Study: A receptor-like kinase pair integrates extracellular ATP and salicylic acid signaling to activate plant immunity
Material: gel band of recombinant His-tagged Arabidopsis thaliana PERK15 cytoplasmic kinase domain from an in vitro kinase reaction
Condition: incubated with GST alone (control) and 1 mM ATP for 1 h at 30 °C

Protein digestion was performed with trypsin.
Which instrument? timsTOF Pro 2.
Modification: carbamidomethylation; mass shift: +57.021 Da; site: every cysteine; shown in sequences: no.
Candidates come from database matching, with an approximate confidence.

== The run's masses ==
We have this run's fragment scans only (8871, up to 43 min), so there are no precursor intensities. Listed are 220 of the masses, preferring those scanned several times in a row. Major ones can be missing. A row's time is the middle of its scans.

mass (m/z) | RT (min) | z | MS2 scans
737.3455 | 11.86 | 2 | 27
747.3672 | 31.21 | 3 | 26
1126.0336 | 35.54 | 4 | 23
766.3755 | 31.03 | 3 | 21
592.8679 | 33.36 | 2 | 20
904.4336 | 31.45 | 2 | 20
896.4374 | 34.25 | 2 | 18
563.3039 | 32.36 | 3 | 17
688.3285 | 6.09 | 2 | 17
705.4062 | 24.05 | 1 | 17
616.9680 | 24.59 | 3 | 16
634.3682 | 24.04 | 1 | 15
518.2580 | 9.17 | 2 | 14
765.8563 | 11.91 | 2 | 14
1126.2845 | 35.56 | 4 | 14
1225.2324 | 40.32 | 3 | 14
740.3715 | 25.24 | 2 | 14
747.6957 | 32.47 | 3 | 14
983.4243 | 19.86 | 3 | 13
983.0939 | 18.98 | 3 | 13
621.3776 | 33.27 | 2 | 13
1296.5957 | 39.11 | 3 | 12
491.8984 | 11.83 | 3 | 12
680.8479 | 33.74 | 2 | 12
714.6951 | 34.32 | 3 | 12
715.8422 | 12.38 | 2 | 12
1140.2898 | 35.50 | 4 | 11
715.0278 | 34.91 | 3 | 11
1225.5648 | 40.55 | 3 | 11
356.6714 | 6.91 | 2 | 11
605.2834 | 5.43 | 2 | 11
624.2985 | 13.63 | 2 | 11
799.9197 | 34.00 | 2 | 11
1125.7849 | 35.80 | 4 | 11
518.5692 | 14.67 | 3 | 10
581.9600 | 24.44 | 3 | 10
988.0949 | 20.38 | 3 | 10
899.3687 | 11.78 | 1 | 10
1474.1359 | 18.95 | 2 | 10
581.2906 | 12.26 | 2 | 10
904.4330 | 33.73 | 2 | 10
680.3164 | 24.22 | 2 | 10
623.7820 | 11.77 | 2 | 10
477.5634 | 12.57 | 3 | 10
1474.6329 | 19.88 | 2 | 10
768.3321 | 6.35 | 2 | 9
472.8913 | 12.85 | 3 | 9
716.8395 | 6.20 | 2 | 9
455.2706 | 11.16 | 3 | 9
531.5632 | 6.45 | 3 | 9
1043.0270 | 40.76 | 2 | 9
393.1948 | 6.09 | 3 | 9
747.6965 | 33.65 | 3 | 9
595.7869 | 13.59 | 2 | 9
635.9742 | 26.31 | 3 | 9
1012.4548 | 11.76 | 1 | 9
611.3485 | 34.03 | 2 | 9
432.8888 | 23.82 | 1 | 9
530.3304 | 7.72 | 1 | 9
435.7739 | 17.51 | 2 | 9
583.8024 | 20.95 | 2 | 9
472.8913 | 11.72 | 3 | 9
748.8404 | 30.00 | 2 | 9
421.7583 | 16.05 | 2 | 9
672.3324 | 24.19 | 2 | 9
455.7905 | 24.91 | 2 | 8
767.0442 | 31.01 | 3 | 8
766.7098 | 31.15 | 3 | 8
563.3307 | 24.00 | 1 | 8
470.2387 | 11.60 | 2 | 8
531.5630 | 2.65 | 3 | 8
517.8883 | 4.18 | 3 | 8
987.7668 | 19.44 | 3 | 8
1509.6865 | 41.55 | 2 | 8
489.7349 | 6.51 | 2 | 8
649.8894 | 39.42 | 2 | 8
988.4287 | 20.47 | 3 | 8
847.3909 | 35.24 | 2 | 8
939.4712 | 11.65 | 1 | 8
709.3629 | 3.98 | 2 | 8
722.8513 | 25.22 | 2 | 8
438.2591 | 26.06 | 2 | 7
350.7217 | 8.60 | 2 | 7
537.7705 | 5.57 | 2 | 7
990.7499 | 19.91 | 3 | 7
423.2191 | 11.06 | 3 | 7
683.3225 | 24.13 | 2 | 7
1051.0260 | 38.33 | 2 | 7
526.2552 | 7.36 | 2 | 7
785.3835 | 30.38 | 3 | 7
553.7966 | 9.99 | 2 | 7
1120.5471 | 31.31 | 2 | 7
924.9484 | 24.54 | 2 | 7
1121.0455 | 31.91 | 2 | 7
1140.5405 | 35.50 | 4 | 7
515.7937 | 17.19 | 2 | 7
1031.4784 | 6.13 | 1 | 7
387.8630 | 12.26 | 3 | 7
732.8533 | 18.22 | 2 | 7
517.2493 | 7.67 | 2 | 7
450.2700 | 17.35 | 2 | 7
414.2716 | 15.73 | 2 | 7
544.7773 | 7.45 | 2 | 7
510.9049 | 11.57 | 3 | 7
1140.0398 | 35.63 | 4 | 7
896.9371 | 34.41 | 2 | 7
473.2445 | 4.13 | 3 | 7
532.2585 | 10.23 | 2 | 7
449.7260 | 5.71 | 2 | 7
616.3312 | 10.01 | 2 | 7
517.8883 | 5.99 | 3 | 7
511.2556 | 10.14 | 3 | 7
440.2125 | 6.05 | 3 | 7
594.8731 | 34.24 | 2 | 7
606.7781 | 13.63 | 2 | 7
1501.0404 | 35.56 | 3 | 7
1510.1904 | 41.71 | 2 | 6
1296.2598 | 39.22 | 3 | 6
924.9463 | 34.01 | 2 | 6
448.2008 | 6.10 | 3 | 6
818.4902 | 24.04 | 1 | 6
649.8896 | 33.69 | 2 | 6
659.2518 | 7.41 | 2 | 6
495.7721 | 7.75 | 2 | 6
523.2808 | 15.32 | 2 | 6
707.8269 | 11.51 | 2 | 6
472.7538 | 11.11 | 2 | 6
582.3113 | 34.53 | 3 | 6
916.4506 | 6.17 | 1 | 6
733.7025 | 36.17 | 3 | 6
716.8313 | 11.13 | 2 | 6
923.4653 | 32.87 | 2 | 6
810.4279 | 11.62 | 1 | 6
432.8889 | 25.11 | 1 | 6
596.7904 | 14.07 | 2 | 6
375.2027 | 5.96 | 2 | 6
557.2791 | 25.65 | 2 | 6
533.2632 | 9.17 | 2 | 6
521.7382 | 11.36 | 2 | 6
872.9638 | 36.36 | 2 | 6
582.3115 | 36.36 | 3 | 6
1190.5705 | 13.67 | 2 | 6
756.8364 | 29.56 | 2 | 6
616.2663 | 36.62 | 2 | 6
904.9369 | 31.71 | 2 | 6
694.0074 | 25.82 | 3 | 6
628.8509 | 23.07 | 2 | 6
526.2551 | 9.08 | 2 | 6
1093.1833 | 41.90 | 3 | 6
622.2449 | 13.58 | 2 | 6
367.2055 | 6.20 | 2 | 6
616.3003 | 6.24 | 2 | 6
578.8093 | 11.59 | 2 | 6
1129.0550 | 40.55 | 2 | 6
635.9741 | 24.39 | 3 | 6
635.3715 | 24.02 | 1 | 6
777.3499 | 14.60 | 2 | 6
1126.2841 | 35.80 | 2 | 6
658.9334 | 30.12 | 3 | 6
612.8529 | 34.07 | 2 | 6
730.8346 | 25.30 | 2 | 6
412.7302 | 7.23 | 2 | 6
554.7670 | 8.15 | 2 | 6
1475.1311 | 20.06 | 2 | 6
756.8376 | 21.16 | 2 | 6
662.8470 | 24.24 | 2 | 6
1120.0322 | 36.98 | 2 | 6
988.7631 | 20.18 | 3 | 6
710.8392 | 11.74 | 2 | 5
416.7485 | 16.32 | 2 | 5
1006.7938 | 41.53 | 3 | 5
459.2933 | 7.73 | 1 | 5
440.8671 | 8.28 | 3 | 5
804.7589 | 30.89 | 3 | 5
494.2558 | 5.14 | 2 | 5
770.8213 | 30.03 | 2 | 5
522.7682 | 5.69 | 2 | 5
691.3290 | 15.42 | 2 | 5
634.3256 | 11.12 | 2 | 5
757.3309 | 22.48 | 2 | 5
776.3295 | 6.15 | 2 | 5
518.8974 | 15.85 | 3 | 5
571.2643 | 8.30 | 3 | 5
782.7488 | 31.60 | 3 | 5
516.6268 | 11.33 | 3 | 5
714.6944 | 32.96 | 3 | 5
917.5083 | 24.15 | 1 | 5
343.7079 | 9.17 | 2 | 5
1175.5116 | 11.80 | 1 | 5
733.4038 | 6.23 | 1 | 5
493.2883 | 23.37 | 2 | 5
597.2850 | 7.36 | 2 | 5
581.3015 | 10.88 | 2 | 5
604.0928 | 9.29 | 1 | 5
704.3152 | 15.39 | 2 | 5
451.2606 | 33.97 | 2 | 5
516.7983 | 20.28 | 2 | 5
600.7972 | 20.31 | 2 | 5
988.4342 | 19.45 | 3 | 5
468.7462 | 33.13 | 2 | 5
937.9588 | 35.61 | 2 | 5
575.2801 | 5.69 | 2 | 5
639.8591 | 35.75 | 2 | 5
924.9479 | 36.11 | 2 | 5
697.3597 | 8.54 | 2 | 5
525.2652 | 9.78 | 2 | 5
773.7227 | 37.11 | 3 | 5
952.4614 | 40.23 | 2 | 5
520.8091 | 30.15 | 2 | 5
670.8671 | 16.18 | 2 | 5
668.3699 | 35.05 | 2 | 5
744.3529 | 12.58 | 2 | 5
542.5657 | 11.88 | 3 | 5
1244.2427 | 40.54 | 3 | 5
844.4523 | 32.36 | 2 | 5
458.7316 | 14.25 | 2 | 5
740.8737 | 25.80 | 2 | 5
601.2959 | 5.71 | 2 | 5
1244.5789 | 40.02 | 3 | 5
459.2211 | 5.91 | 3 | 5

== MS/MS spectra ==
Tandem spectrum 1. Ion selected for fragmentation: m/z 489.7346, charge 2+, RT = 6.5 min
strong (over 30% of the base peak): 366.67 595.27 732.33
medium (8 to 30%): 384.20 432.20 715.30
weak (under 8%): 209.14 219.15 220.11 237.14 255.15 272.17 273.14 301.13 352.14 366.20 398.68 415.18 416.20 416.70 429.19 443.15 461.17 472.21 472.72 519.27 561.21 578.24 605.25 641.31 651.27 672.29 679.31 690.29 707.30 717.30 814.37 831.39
Fragment annotation: 272.17 -> y2 +PR; 432.20 -> y3 +C; 595.27 -> y4 +Y; 732.33 -> y5 +H; 366.67 -> y5(2+); 831.39 -> y6 +V; 384.20 -> b3 +FVH; 707.30 -> b5 +YC; 255.15 -> y2-NH3; 415.18 -> y3-NH3; 578.24 -> y4-NH3; 715.30 -> y5-NH3; 814.37 -> y6-NH3; 366.20 -> b3-H2O; 219.15 -> a2; 273.14 -> int. HY-CO; 301.13 -> int. HY
Sequence: FVHYCPR, probability 0.99

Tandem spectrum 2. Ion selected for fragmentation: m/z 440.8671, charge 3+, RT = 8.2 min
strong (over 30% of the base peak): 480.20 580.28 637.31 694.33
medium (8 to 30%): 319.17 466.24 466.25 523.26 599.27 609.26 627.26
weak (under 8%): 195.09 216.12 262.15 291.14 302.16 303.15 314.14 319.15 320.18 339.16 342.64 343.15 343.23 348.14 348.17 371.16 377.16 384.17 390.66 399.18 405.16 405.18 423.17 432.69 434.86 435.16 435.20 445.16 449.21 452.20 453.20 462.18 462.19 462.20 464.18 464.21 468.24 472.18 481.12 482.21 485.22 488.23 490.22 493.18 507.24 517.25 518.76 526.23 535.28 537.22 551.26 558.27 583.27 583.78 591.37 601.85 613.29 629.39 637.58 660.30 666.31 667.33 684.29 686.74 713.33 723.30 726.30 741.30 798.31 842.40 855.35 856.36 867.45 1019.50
Fragment annotation: 262.15 -> y2 +SR; 319.17 -> y3 +G; 466.24 -> y4 +F; 523.26 -> y5 +G; 580.28 -> y6 +G; 637.31 -> y7 +G; 319.15 -> y7(2+); 694.33 -> y8 +G; 195.09 -> b2 +HG; 423.17 -> b6; 480.20 -> b7 +G; 627.26 -> b8 +F; 314.14 -> b8(2+); 684.29 -> b9 +G; 342.64 -> b9(2+); 741.30 -> b10 +G; 371.16 -> b10(2+); 855.35 -> b12 +GG; 449.21 -> y4-NH3; 526.23 -> y13-H2O(2+); 583.27 -> y15-H2O(2+); 348.14 -> b5-H2O; 405.16 -> b6-H2O; 462.19 -> b7-H2O; 609.26 -> b8-H2O; 723.30 -> b10-H2O; 390.66 -> b11-H2O(2+); 452.20 -> a7; 599.27 -> a8; 434.86 -> precursor-H2O(3+)
Sequence: HGGGGGGFGGGGFGSR, probability 0.99

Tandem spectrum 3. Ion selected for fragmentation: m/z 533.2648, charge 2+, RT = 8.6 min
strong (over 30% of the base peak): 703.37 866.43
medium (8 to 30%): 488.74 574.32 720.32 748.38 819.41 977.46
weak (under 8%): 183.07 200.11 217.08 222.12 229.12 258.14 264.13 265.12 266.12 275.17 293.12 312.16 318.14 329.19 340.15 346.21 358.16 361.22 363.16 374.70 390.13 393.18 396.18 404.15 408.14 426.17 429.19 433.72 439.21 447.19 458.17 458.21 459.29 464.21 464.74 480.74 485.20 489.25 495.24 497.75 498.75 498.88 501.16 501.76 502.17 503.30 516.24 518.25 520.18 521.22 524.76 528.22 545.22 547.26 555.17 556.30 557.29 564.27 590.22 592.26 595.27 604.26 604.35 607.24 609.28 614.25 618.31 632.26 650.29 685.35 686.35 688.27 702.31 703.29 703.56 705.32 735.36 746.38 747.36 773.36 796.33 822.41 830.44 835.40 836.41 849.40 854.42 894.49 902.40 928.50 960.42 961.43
Fragment annotation: 275.17 -> y2 +QK; 346.21 -> y3 +A; 459.29 -> y4 +I; 574.32 -> y5 +D; 703.37 -> y6 +E; 866.43 -> y7 +Y; 433.72 -> y7(2+); 497.75 -> y8(2+) +Q; 200.11 -> b2 +AQ; 363.16 -> b3 +Y; 607.24 -> b5 +ED; 720.32 -> b6 +I; 258.14 -> y2-NH3; 556.30 -> y5-H2O; 557.29 -> y5-NH3; 685.35 -> y6-H2O; 849.40 -> y7-NH3; 977.46 -> y8-NH3; 488.74 -> y8-H2O(2+); 702.31 -> b6-H2O; 703.29 -> b6-NH3; 773.36 -> b7-H2O; 902.40 -> b8-NH3; 524.76 -> precursor-NH3(2+); 358.16 -> int. EDI; 390.13 -> int. YED-H2O; 408.14 -> int. YED
Sequence: AQYEDIAQK, probability 0.99

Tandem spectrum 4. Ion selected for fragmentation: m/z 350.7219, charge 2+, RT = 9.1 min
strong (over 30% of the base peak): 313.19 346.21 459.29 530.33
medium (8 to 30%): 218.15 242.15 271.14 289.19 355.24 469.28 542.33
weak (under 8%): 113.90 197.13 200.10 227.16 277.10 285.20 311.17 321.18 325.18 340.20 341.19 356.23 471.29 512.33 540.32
Fragment annotation: 218.15 -> y2 +AK; 346.21 -> y3 +Q; 459.29 -> y4 +L; 530.33 -> y5 +A; 242.15 -> b3 +AVA; 355.24 -> b4 +L; 200.10 -> int. QA; 313.19 -> int. ALQ
Sequence: AVALQAK, probability 0.90

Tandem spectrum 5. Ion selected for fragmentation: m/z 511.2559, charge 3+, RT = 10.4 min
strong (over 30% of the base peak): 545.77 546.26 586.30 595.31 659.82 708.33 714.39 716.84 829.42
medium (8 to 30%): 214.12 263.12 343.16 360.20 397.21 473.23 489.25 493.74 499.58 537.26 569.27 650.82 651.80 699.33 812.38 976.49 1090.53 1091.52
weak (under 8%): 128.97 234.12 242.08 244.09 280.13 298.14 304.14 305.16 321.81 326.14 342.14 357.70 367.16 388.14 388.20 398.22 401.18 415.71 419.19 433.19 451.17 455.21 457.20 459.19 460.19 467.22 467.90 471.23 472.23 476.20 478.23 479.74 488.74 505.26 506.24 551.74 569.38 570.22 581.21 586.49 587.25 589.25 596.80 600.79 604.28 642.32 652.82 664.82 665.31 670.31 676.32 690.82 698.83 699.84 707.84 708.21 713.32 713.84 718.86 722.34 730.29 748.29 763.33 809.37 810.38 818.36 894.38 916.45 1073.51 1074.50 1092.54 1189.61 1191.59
Fragment annotation: 360.20 -> y3 +NAR; 489.25 -> y4 +E; 586.30 -> y5 +P; 714.39 -> y6 +K; 357.70 -> y6(2+); 829.42 -> y7 +D; 976.49 -> y8 +F; 488.74 -> y8(2+); 1090.53 -> y9 +N; 545.77 -> y9(2+); 1189.61 -> y10 +V; 595.31 -> y10(2+); 397.21 -> y10(3+); 659.82 -> y11(2+) +E; 716.84 -> y12(2+) +N; 478.23 -> y12(3+); 214.12 -> b2 +VN; 343.16 -> b3 +E; 818.36 -> b7; 471.23 -> y4-H2O; 569.27 -> y5-NH3; 812.38 -> y7-NH3; 479.74 -> y8-H2O(2+); 1073.51 -> y9-NH3; 537.26 -> y9-NH3(2+); 650.82 -> y11-H2O(2+); 707.84 -> y12-H2O(2+); 708.33 -> y12-NH3(2+); 326.14 -> b3-NH3; 670.31 -> b12-H2O(2+); 505.26 -> precursor-H2O(3+); 244.09 -> int. NE; 1074.50 -> y9-NH3+i
Sequence: VNEVNFDKPENAR, probability 0.99

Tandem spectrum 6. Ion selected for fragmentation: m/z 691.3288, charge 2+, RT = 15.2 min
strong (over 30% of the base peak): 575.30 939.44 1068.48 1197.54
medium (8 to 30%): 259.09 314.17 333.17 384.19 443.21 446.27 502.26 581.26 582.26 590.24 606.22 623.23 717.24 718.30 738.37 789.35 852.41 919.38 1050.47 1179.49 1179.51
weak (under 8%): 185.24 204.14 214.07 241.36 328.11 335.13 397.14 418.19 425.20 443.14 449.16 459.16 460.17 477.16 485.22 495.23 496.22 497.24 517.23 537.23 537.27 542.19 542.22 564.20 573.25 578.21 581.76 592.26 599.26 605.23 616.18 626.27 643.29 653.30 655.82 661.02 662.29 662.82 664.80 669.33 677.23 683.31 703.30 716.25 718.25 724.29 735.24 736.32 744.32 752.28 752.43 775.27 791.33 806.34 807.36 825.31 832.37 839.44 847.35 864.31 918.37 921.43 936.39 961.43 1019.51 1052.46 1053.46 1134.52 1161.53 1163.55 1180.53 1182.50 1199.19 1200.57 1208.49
Fragment annotation: 204.14 -> y2 +GK; 333.17 -> y3 +E; 446.27 -> y4 +L; 575.30 -> y5 +E; 738.37 -> y6 +Y; 852.41 -> y7 +N; 939.44 -> y8 +S; 1068.48 -> y9 +E; 1197.54 -> y10 +E; 599.26 -> y10(2+); 655.82 -> y11(2+) +L; 314.17 -> b3 +ALE; 443.21 -> b4 +E; 807.36 -> b7 +SNY; 936.39 -> b8 +E; 418.19 -> y7-NH3(2+); 921.43 -> y8-H2O; 1050.47 -> y9-H2O; 1179.51 -> y10-H2O; 425.20 -> b4-H2O; 626.27 -> b6-H2O; 789.35 -> b7-H2O; 918.37 -> b8-H2O; 919.38 -> b8-NH3; 259.09 -> int. EE; 460.17 -> int. EESN
Sequence: ALEESNYELEGK, probability 0.99

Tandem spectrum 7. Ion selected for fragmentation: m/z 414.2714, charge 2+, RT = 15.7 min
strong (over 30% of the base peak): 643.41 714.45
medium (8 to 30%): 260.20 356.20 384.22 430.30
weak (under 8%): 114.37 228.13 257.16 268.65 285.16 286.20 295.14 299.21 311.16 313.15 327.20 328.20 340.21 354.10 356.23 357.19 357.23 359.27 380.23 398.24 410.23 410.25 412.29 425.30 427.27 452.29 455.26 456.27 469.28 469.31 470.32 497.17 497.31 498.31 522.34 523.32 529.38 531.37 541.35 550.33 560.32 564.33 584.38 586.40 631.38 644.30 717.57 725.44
Fragment annotation: 260.20 -> y2 +IK; 359.27 -> y3 +V; 430.30 -> y4 +A; 529.38 -> y5 +V; 586.40 -> y6 +G; 643.41 -> y7 +G; 714.45 -> y8 +A; 398.24 -> b5; 469.28 -> b6 +A; 412.29 -> y4-H2O; 380.23 -> b5-H2O; 550.33 -> b7-H2O; 285.16 -> int. AGGV
Sequence: LAGGVAVIK, probability 0.99

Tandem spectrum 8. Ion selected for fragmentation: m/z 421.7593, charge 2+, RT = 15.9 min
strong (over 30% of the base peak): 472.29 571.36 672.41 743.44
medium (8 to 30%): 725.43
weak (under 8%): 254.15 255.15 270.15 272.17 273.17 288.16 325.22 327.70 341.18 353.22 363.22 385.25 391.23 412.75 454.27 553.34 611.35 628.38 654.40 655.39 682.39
Fragment annotation: 272.17 -> y2 +PR; 385.25 -> y3 +L; 472.29 -> y4 +S; 672.41 -> y6 +TV; 743.44 -> y7 +A; 255.15 -> y2-NH3; 454.27 -> y4-H2O; 654.40 -> y6-H2O; 327.70 -> y6-H2O(2+); 725.43 -> y7-H2O; 363.22 -> y7-H2O(2+); 254.15 -> b3-H2O; 353.22 -> b4-H2O; 553.34 -> b6-H2O; 412.75 -> precursor-H2O(2+); 270.15 -> int. TVS-H2O; 288.16 -> int. TVS
Sequence: VATVSLPR, probability 0.99

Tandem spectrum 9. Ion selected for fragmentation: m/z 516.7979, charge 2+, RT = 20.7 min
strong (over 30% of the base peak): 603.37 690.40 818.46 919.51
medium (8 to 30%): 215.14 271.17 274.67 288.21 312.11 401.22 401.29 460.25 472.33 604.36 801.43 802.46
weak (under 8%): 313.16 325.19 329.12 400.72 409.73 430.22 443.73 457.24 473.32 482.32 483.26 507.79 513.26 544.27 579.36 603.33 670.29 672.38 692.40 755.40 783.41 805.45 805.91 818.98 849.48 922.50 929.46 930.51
Fragment annotation: 288.21 -> y2 +IR; 401.29 -> y3 +I; 472.33 -> y4 +A; 603.37 -> y5 +M; 690.40 -> y6 +S; 818.46 -> y7 +Q; 409.73 -> y7(2+); 919.51 -> y8 +T; 460.25 -> y8(2+); 215.14 -> b2 +LT; 672.38 -> y6-H2O; 801.43 -> y7-NH3; 400.72 -> y7-H2O(2+); 401.22 -> y7-NH3(2+); 325.19 -> b3-H2O; 507.79 -> precursor-H2O(2+)
Sequence: LTQSMAIIR, probability 0.99

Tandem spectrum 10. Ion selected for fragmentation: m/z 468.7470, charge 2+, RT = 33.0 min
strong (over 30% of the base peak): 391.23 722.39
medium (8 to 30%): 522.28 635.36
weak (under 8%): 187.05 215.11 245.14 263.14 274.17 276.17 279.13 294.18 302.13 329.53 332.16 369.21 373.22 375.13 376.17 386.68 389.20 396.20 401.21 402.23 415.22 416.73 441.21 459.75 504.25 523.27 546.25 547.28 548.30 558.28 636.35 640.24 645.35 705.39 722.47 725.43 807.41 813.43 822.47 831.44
Fragment annotation: 294.18 -> y2 +FK; 391.23 -> y3 +P; 522.28 -> y4 +M; 635.36 -> y5 +I; 722.39 -> y6 +S; 215.11 -> b2 +DV; 302.13 -> b3 +S; 415.22 -> b4 +I; 546.25 -> b5 +M; 373.22 -> y3-H2O; 402.23 -> y7-H2O(2+); 459.75 -> precursor-H2O(2+); 332.16 -> int. SIM; 376.17 -> int. MPF
Sequence: DVSIMPFK, probability 0.99

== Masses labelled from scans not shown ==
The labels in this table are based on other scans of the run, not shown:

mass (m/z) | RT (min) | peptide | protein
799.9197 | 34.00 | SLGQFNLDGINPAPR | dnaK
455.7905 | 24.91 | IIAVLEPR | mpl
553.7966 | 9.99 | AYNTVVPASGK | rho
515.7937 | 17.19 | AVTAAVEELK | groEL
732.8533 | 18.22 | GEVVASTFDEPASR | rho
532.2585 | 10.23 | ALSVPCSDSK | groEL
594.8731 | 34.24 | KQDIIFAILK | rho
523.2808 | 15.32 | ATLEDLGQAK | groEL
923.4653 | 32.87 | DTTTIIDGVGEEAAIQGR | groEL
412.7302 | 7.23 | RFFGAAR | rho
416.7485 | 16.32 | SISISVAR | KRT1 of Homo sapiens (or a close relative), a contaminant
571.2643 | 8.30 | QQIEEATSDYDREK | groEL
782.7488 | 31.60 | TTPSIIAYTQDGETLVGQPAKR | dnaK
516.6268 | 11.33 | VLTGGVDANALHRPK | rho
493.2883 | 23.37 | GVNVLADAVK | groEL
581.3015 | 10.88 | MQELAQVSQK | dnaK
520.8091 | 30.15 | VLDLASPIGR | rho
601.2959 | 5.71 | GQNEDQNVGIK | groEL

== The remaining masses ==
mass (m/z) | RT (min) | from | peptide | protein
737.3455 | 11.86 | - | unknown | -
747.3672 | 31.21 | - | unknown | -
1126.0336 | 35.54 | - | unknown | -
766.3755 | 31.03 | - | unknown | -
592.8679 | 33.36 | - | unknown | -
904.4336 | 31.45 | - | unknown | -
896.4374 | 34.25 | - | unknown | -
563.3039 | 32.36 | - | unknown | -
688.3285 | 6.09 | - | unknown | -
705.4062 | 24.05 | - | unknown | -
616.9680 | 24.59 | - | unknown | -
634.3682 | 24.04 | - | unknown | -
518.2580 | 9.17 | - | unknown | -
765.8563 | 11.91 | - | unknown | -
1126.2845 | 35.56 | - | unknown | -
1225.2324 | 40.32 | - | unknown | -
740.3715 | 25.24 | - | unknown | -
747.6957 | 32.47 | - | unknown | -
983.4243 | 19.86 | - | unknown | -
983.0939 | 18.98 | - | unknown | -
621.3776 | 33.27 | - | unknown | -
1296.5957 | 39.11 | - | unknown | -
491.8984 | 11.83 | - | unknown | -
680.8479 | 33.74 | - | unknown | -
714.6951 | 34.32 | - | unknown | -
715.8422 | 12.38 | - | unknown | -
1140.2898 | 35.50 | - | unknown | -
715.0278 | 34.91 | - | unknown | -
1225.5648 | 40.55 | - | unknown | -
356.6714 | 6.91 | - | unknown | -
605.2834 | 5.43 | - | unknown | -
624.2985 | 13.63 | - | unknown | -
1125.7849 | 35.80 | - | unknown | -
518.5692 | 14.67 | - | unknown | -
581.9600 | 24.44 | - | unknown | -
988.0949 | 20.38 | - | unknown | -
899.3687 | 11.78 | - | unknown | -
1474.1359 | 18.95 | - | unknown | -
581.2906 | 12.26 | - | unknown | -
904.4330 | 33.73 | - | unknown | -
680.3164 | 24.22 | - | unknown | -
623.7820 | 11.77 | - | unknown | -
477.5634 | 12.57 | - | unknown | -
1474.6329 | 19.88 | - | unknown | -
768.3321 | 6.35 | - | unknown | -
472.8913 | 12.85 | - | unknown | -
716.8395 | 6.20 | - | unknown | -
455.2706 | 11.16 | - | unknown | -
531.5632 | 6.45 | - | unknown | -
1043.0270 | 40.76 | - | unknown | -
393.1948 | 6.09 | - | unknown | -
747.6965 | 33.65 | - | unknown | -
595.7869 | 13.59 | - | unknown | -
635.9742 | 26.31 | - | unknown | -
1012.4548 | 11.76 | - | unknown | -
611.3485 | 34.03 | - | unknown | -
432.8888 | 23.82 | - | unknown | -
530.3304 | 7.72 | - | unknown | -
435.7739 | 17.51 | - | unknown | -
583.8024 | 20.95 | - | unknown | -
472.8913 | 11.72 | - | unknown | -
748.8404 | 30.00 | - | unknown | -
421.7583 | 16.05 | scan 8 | VATVSLPR | Trypsin (P00761) of Sus scrofa, a contaminant
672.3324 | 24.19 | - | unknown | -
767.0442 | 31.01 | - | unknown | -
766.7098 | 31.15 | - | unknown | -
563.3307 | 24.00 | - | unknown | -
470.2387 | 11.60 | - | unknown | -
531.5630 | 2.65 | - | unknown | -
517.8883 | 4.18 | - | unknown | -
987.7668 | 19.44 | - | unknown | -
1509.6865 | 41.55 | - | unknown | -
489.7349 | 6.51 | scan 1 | FVHYCPR | mpl
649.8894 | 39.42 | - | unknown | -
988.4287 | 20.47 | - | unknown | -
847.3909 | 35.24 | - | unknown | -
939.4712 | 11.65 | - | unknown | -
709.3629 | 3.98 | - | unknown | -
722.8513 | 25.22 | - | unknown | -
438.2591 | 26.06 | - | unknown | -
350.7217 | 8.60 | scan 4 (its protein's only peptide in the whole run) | AVALQAK | aslB (rests on one peptide)
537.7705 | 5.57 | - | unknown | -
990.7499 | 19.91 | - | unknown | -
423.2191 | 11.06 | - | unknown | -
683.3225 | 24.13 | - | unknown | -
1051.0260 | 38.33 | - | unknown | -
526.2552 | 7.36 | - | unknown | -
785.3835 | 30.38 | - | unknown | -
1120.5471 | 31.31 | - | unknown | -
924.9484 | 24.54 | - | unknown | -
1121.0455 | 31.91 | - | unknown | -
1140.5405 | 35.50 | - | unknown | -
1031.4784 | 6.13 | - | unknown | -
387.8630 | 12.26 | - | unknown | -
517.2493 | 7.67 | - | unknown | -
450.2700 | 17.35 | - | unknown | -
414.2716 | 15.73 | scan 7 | LAGGVAVIK | groEL
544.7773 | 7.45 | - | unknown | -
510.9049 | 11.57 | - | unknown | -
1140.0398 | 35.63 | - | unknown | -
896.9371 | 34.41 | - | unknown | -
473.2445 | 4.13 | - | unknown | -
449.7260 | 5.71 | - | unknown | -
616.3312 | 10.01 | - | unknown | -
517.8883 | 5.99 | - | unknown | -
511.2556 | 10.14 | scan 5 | VNEVNFDKPENAR | rho
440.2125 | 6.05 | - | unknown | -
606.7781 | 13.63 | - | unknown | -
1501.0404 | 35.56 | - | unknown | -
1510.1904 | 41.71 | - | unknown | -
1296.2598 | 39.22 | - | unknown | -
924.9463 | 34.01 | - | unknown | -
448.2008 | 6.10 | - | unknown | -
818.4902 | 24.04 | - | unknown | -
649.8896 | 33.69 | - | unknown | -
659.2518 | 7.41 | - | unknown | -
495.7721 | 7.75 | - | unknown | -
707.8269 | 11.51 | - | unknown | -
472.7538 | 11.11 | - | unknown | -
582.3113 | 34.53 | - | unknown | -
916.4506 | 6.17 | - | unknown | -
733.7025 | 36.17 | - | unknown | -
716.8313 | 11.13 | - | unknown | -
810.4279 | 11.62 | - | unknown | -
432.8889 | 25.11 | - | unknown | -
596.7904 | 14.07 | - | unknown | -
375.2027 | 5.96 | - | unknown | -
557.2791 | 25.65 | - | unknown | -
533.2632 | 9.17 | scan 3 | AQYEDIAQK | KRT1 of Homo sapiens (or a close relative), a contaminant
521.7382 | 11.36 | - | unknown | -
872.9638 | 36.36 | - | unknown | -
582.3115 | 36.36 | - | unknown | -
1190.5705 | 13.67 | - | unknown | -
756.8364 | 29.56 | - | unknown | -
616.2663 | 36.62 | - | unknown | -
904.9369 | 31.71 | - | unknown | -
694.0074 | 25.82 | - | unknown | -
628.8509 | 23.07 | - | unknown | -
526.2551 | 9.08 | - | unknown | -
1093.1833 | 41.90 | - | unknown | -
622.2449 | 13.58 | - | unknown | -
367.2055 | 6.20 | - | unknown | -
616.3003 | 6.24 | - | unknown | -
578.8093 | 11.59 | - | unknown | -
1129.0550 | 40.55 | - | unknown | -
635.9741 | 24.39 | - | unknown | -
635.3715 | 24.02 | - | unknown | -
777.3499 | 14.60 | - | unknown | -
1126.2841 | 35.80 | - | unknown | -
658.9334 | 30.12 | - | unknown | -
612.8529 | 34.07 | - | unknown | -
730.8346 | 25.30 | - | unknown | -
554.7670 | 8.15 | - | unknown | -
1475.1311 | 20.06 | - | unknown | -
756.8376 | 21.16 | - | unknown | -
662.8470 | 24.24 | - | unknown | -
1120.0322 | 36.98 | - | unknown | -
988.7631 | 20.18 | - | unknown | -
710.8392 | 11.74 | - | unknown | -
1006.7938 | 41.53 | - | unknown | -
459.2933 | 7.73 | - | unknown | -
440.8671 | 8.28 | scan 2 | HGGGGGGFGGGGFGSR | KRT2 of Homo sapiens (or a close relative), a contaminant
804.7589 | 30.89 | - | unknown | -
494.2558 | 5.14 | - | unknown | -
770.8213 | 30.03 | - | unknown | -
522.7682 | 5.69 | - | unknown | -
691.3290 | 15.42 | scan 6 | ALEESNYELEGK | KRT10 of Homo sapiens (or a close relative), a contaminant
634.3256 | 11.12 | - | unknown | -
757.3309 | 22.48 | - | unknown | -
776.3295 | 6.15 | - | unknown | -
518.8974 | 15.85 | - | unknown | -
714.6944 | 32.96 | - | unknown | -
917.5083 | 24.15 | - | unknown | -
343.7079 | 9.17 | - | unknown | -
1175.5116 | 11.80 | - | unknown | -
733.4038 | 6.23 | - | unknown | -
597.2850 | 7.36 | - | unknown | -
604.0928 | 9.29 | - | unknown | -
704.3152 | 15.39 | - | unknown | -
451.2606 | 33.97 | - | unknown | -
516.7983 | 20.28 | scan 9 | LTQSMAIIR | Glutathione S-transferase class-mu 26 kDa isozyme (P08515)
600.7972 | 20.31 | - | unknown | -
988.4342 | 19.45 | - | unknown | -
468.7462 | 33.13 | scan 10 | DVSIMPFK | dnaK
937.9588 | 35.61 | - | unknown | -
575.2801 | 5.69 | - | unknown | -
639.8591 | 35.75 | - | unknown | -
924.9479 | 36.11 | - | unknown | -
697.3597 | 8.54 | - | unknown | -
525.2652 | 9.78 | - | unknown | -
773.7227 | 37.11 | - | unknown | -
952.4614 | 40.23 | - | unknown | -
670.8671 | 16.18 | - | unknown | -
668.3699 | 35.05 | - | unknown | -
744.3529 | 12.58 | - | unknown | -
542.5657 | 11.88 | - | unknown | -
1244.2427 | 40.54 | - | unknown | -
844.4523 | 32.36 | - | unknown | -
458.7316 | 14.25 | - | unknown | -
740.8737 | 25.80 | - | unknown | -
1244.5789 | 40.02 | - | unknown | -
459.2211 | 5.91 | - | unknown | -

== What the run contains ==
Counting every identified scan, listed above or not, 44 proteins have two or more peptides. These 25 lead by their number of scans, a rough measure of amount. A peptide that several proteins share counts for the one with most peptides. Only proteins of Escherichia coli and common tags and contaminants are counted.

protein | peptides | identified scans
Chaperone protein DnaK (dnaK, P0A6Z0) | 44 | 161
Chaperonin GroEL (groEL, P0A6F7) | 29 | 135
Transcription termination factor Rho (rho, P0AG32) | 27 | 108
Albumin (ALB, P02769, Bos taurus), a common contaminant | 41 | 91
Keratin, type II cytoskeletal 2 epidermal (KRT2, P35908, Homo sapiens), a common contaminant | 33 | 81
Keratin, type I cytoskeletal 10 (KRT10, P13645, Homo sapiens), a common contaminant | 35 | 78
Keratin, type II cytoskeletal 1 (KRT1, P04264, Homo sapiens), a common contaminant | 27 | 73
UDP-N-acetylmuramate--L-alanyl-gamma-D-glutamyl-meso-2,6-diaminoheptandioate ligase (mpl, P37773) | 19 | 73
Keratin, type I cytoskeletal 9 (KRT9, P35527, Homo sapiens), a common contaminant | 19 | 45
Tryptophanase (tnaA, Q8XB34) | 19 | 43
Glutathione S-transferase class-mu 26 kDa isozyme (P08515, Schistosoma japonicum) | 13 | 28
D-tagatose-1,6-bisphosphate aldolase subunit GatZ (gatZ, P0C8J8) | 10 | 23
Keratin, type II cytoskeletal 5 (KRT5, P13647, Homo sapiens), a common contaminant | 14 | 22
Succinate dehydrogenase flavoprotein subunit (sdhA, P0AC43) | 12 | 17
ATP-dependent protease ATPase subunit HslU (hslU, P0A6H6) | 15 | 16
Chaperone protein HtpG (htpG, P0A6Z5) | 14 | 16
Cytosol aminopeptidase (pepA, P68768) | 11 | 15
UDP-N-acetylmuramoyl-L-alanyl-D-glutamate--2,6-diaminopimelate ligase (murE, Q8X9Z2) | 8 | 15
Trypsin (P00761, Sus scrofa), a common contaminant | 2 | 14
Alpha-galactosidase (melA, P06720) | 8 | 13
Glycerol kinase (glpK, P0A6F4) | 10 | 11
Bifunctional polymyxin resistance protein ArnA (arnA, Q8XDZ3) | 10 | 10
Keratin, type I cytoskeletal 14 (KRT14, P02533, Homo sapiens), a common contaminant | 8 | 10
Glutamine--fructose-6-phosphate aminotransferase [isomerizing] (glmS, Q8XEG2) | 8 | 9
Dihydrolipoyllysine-residue succinyltransferase component of 2-oxoglutarate dehydrogenase complex (sucB, P0AFG7) | 8 | 9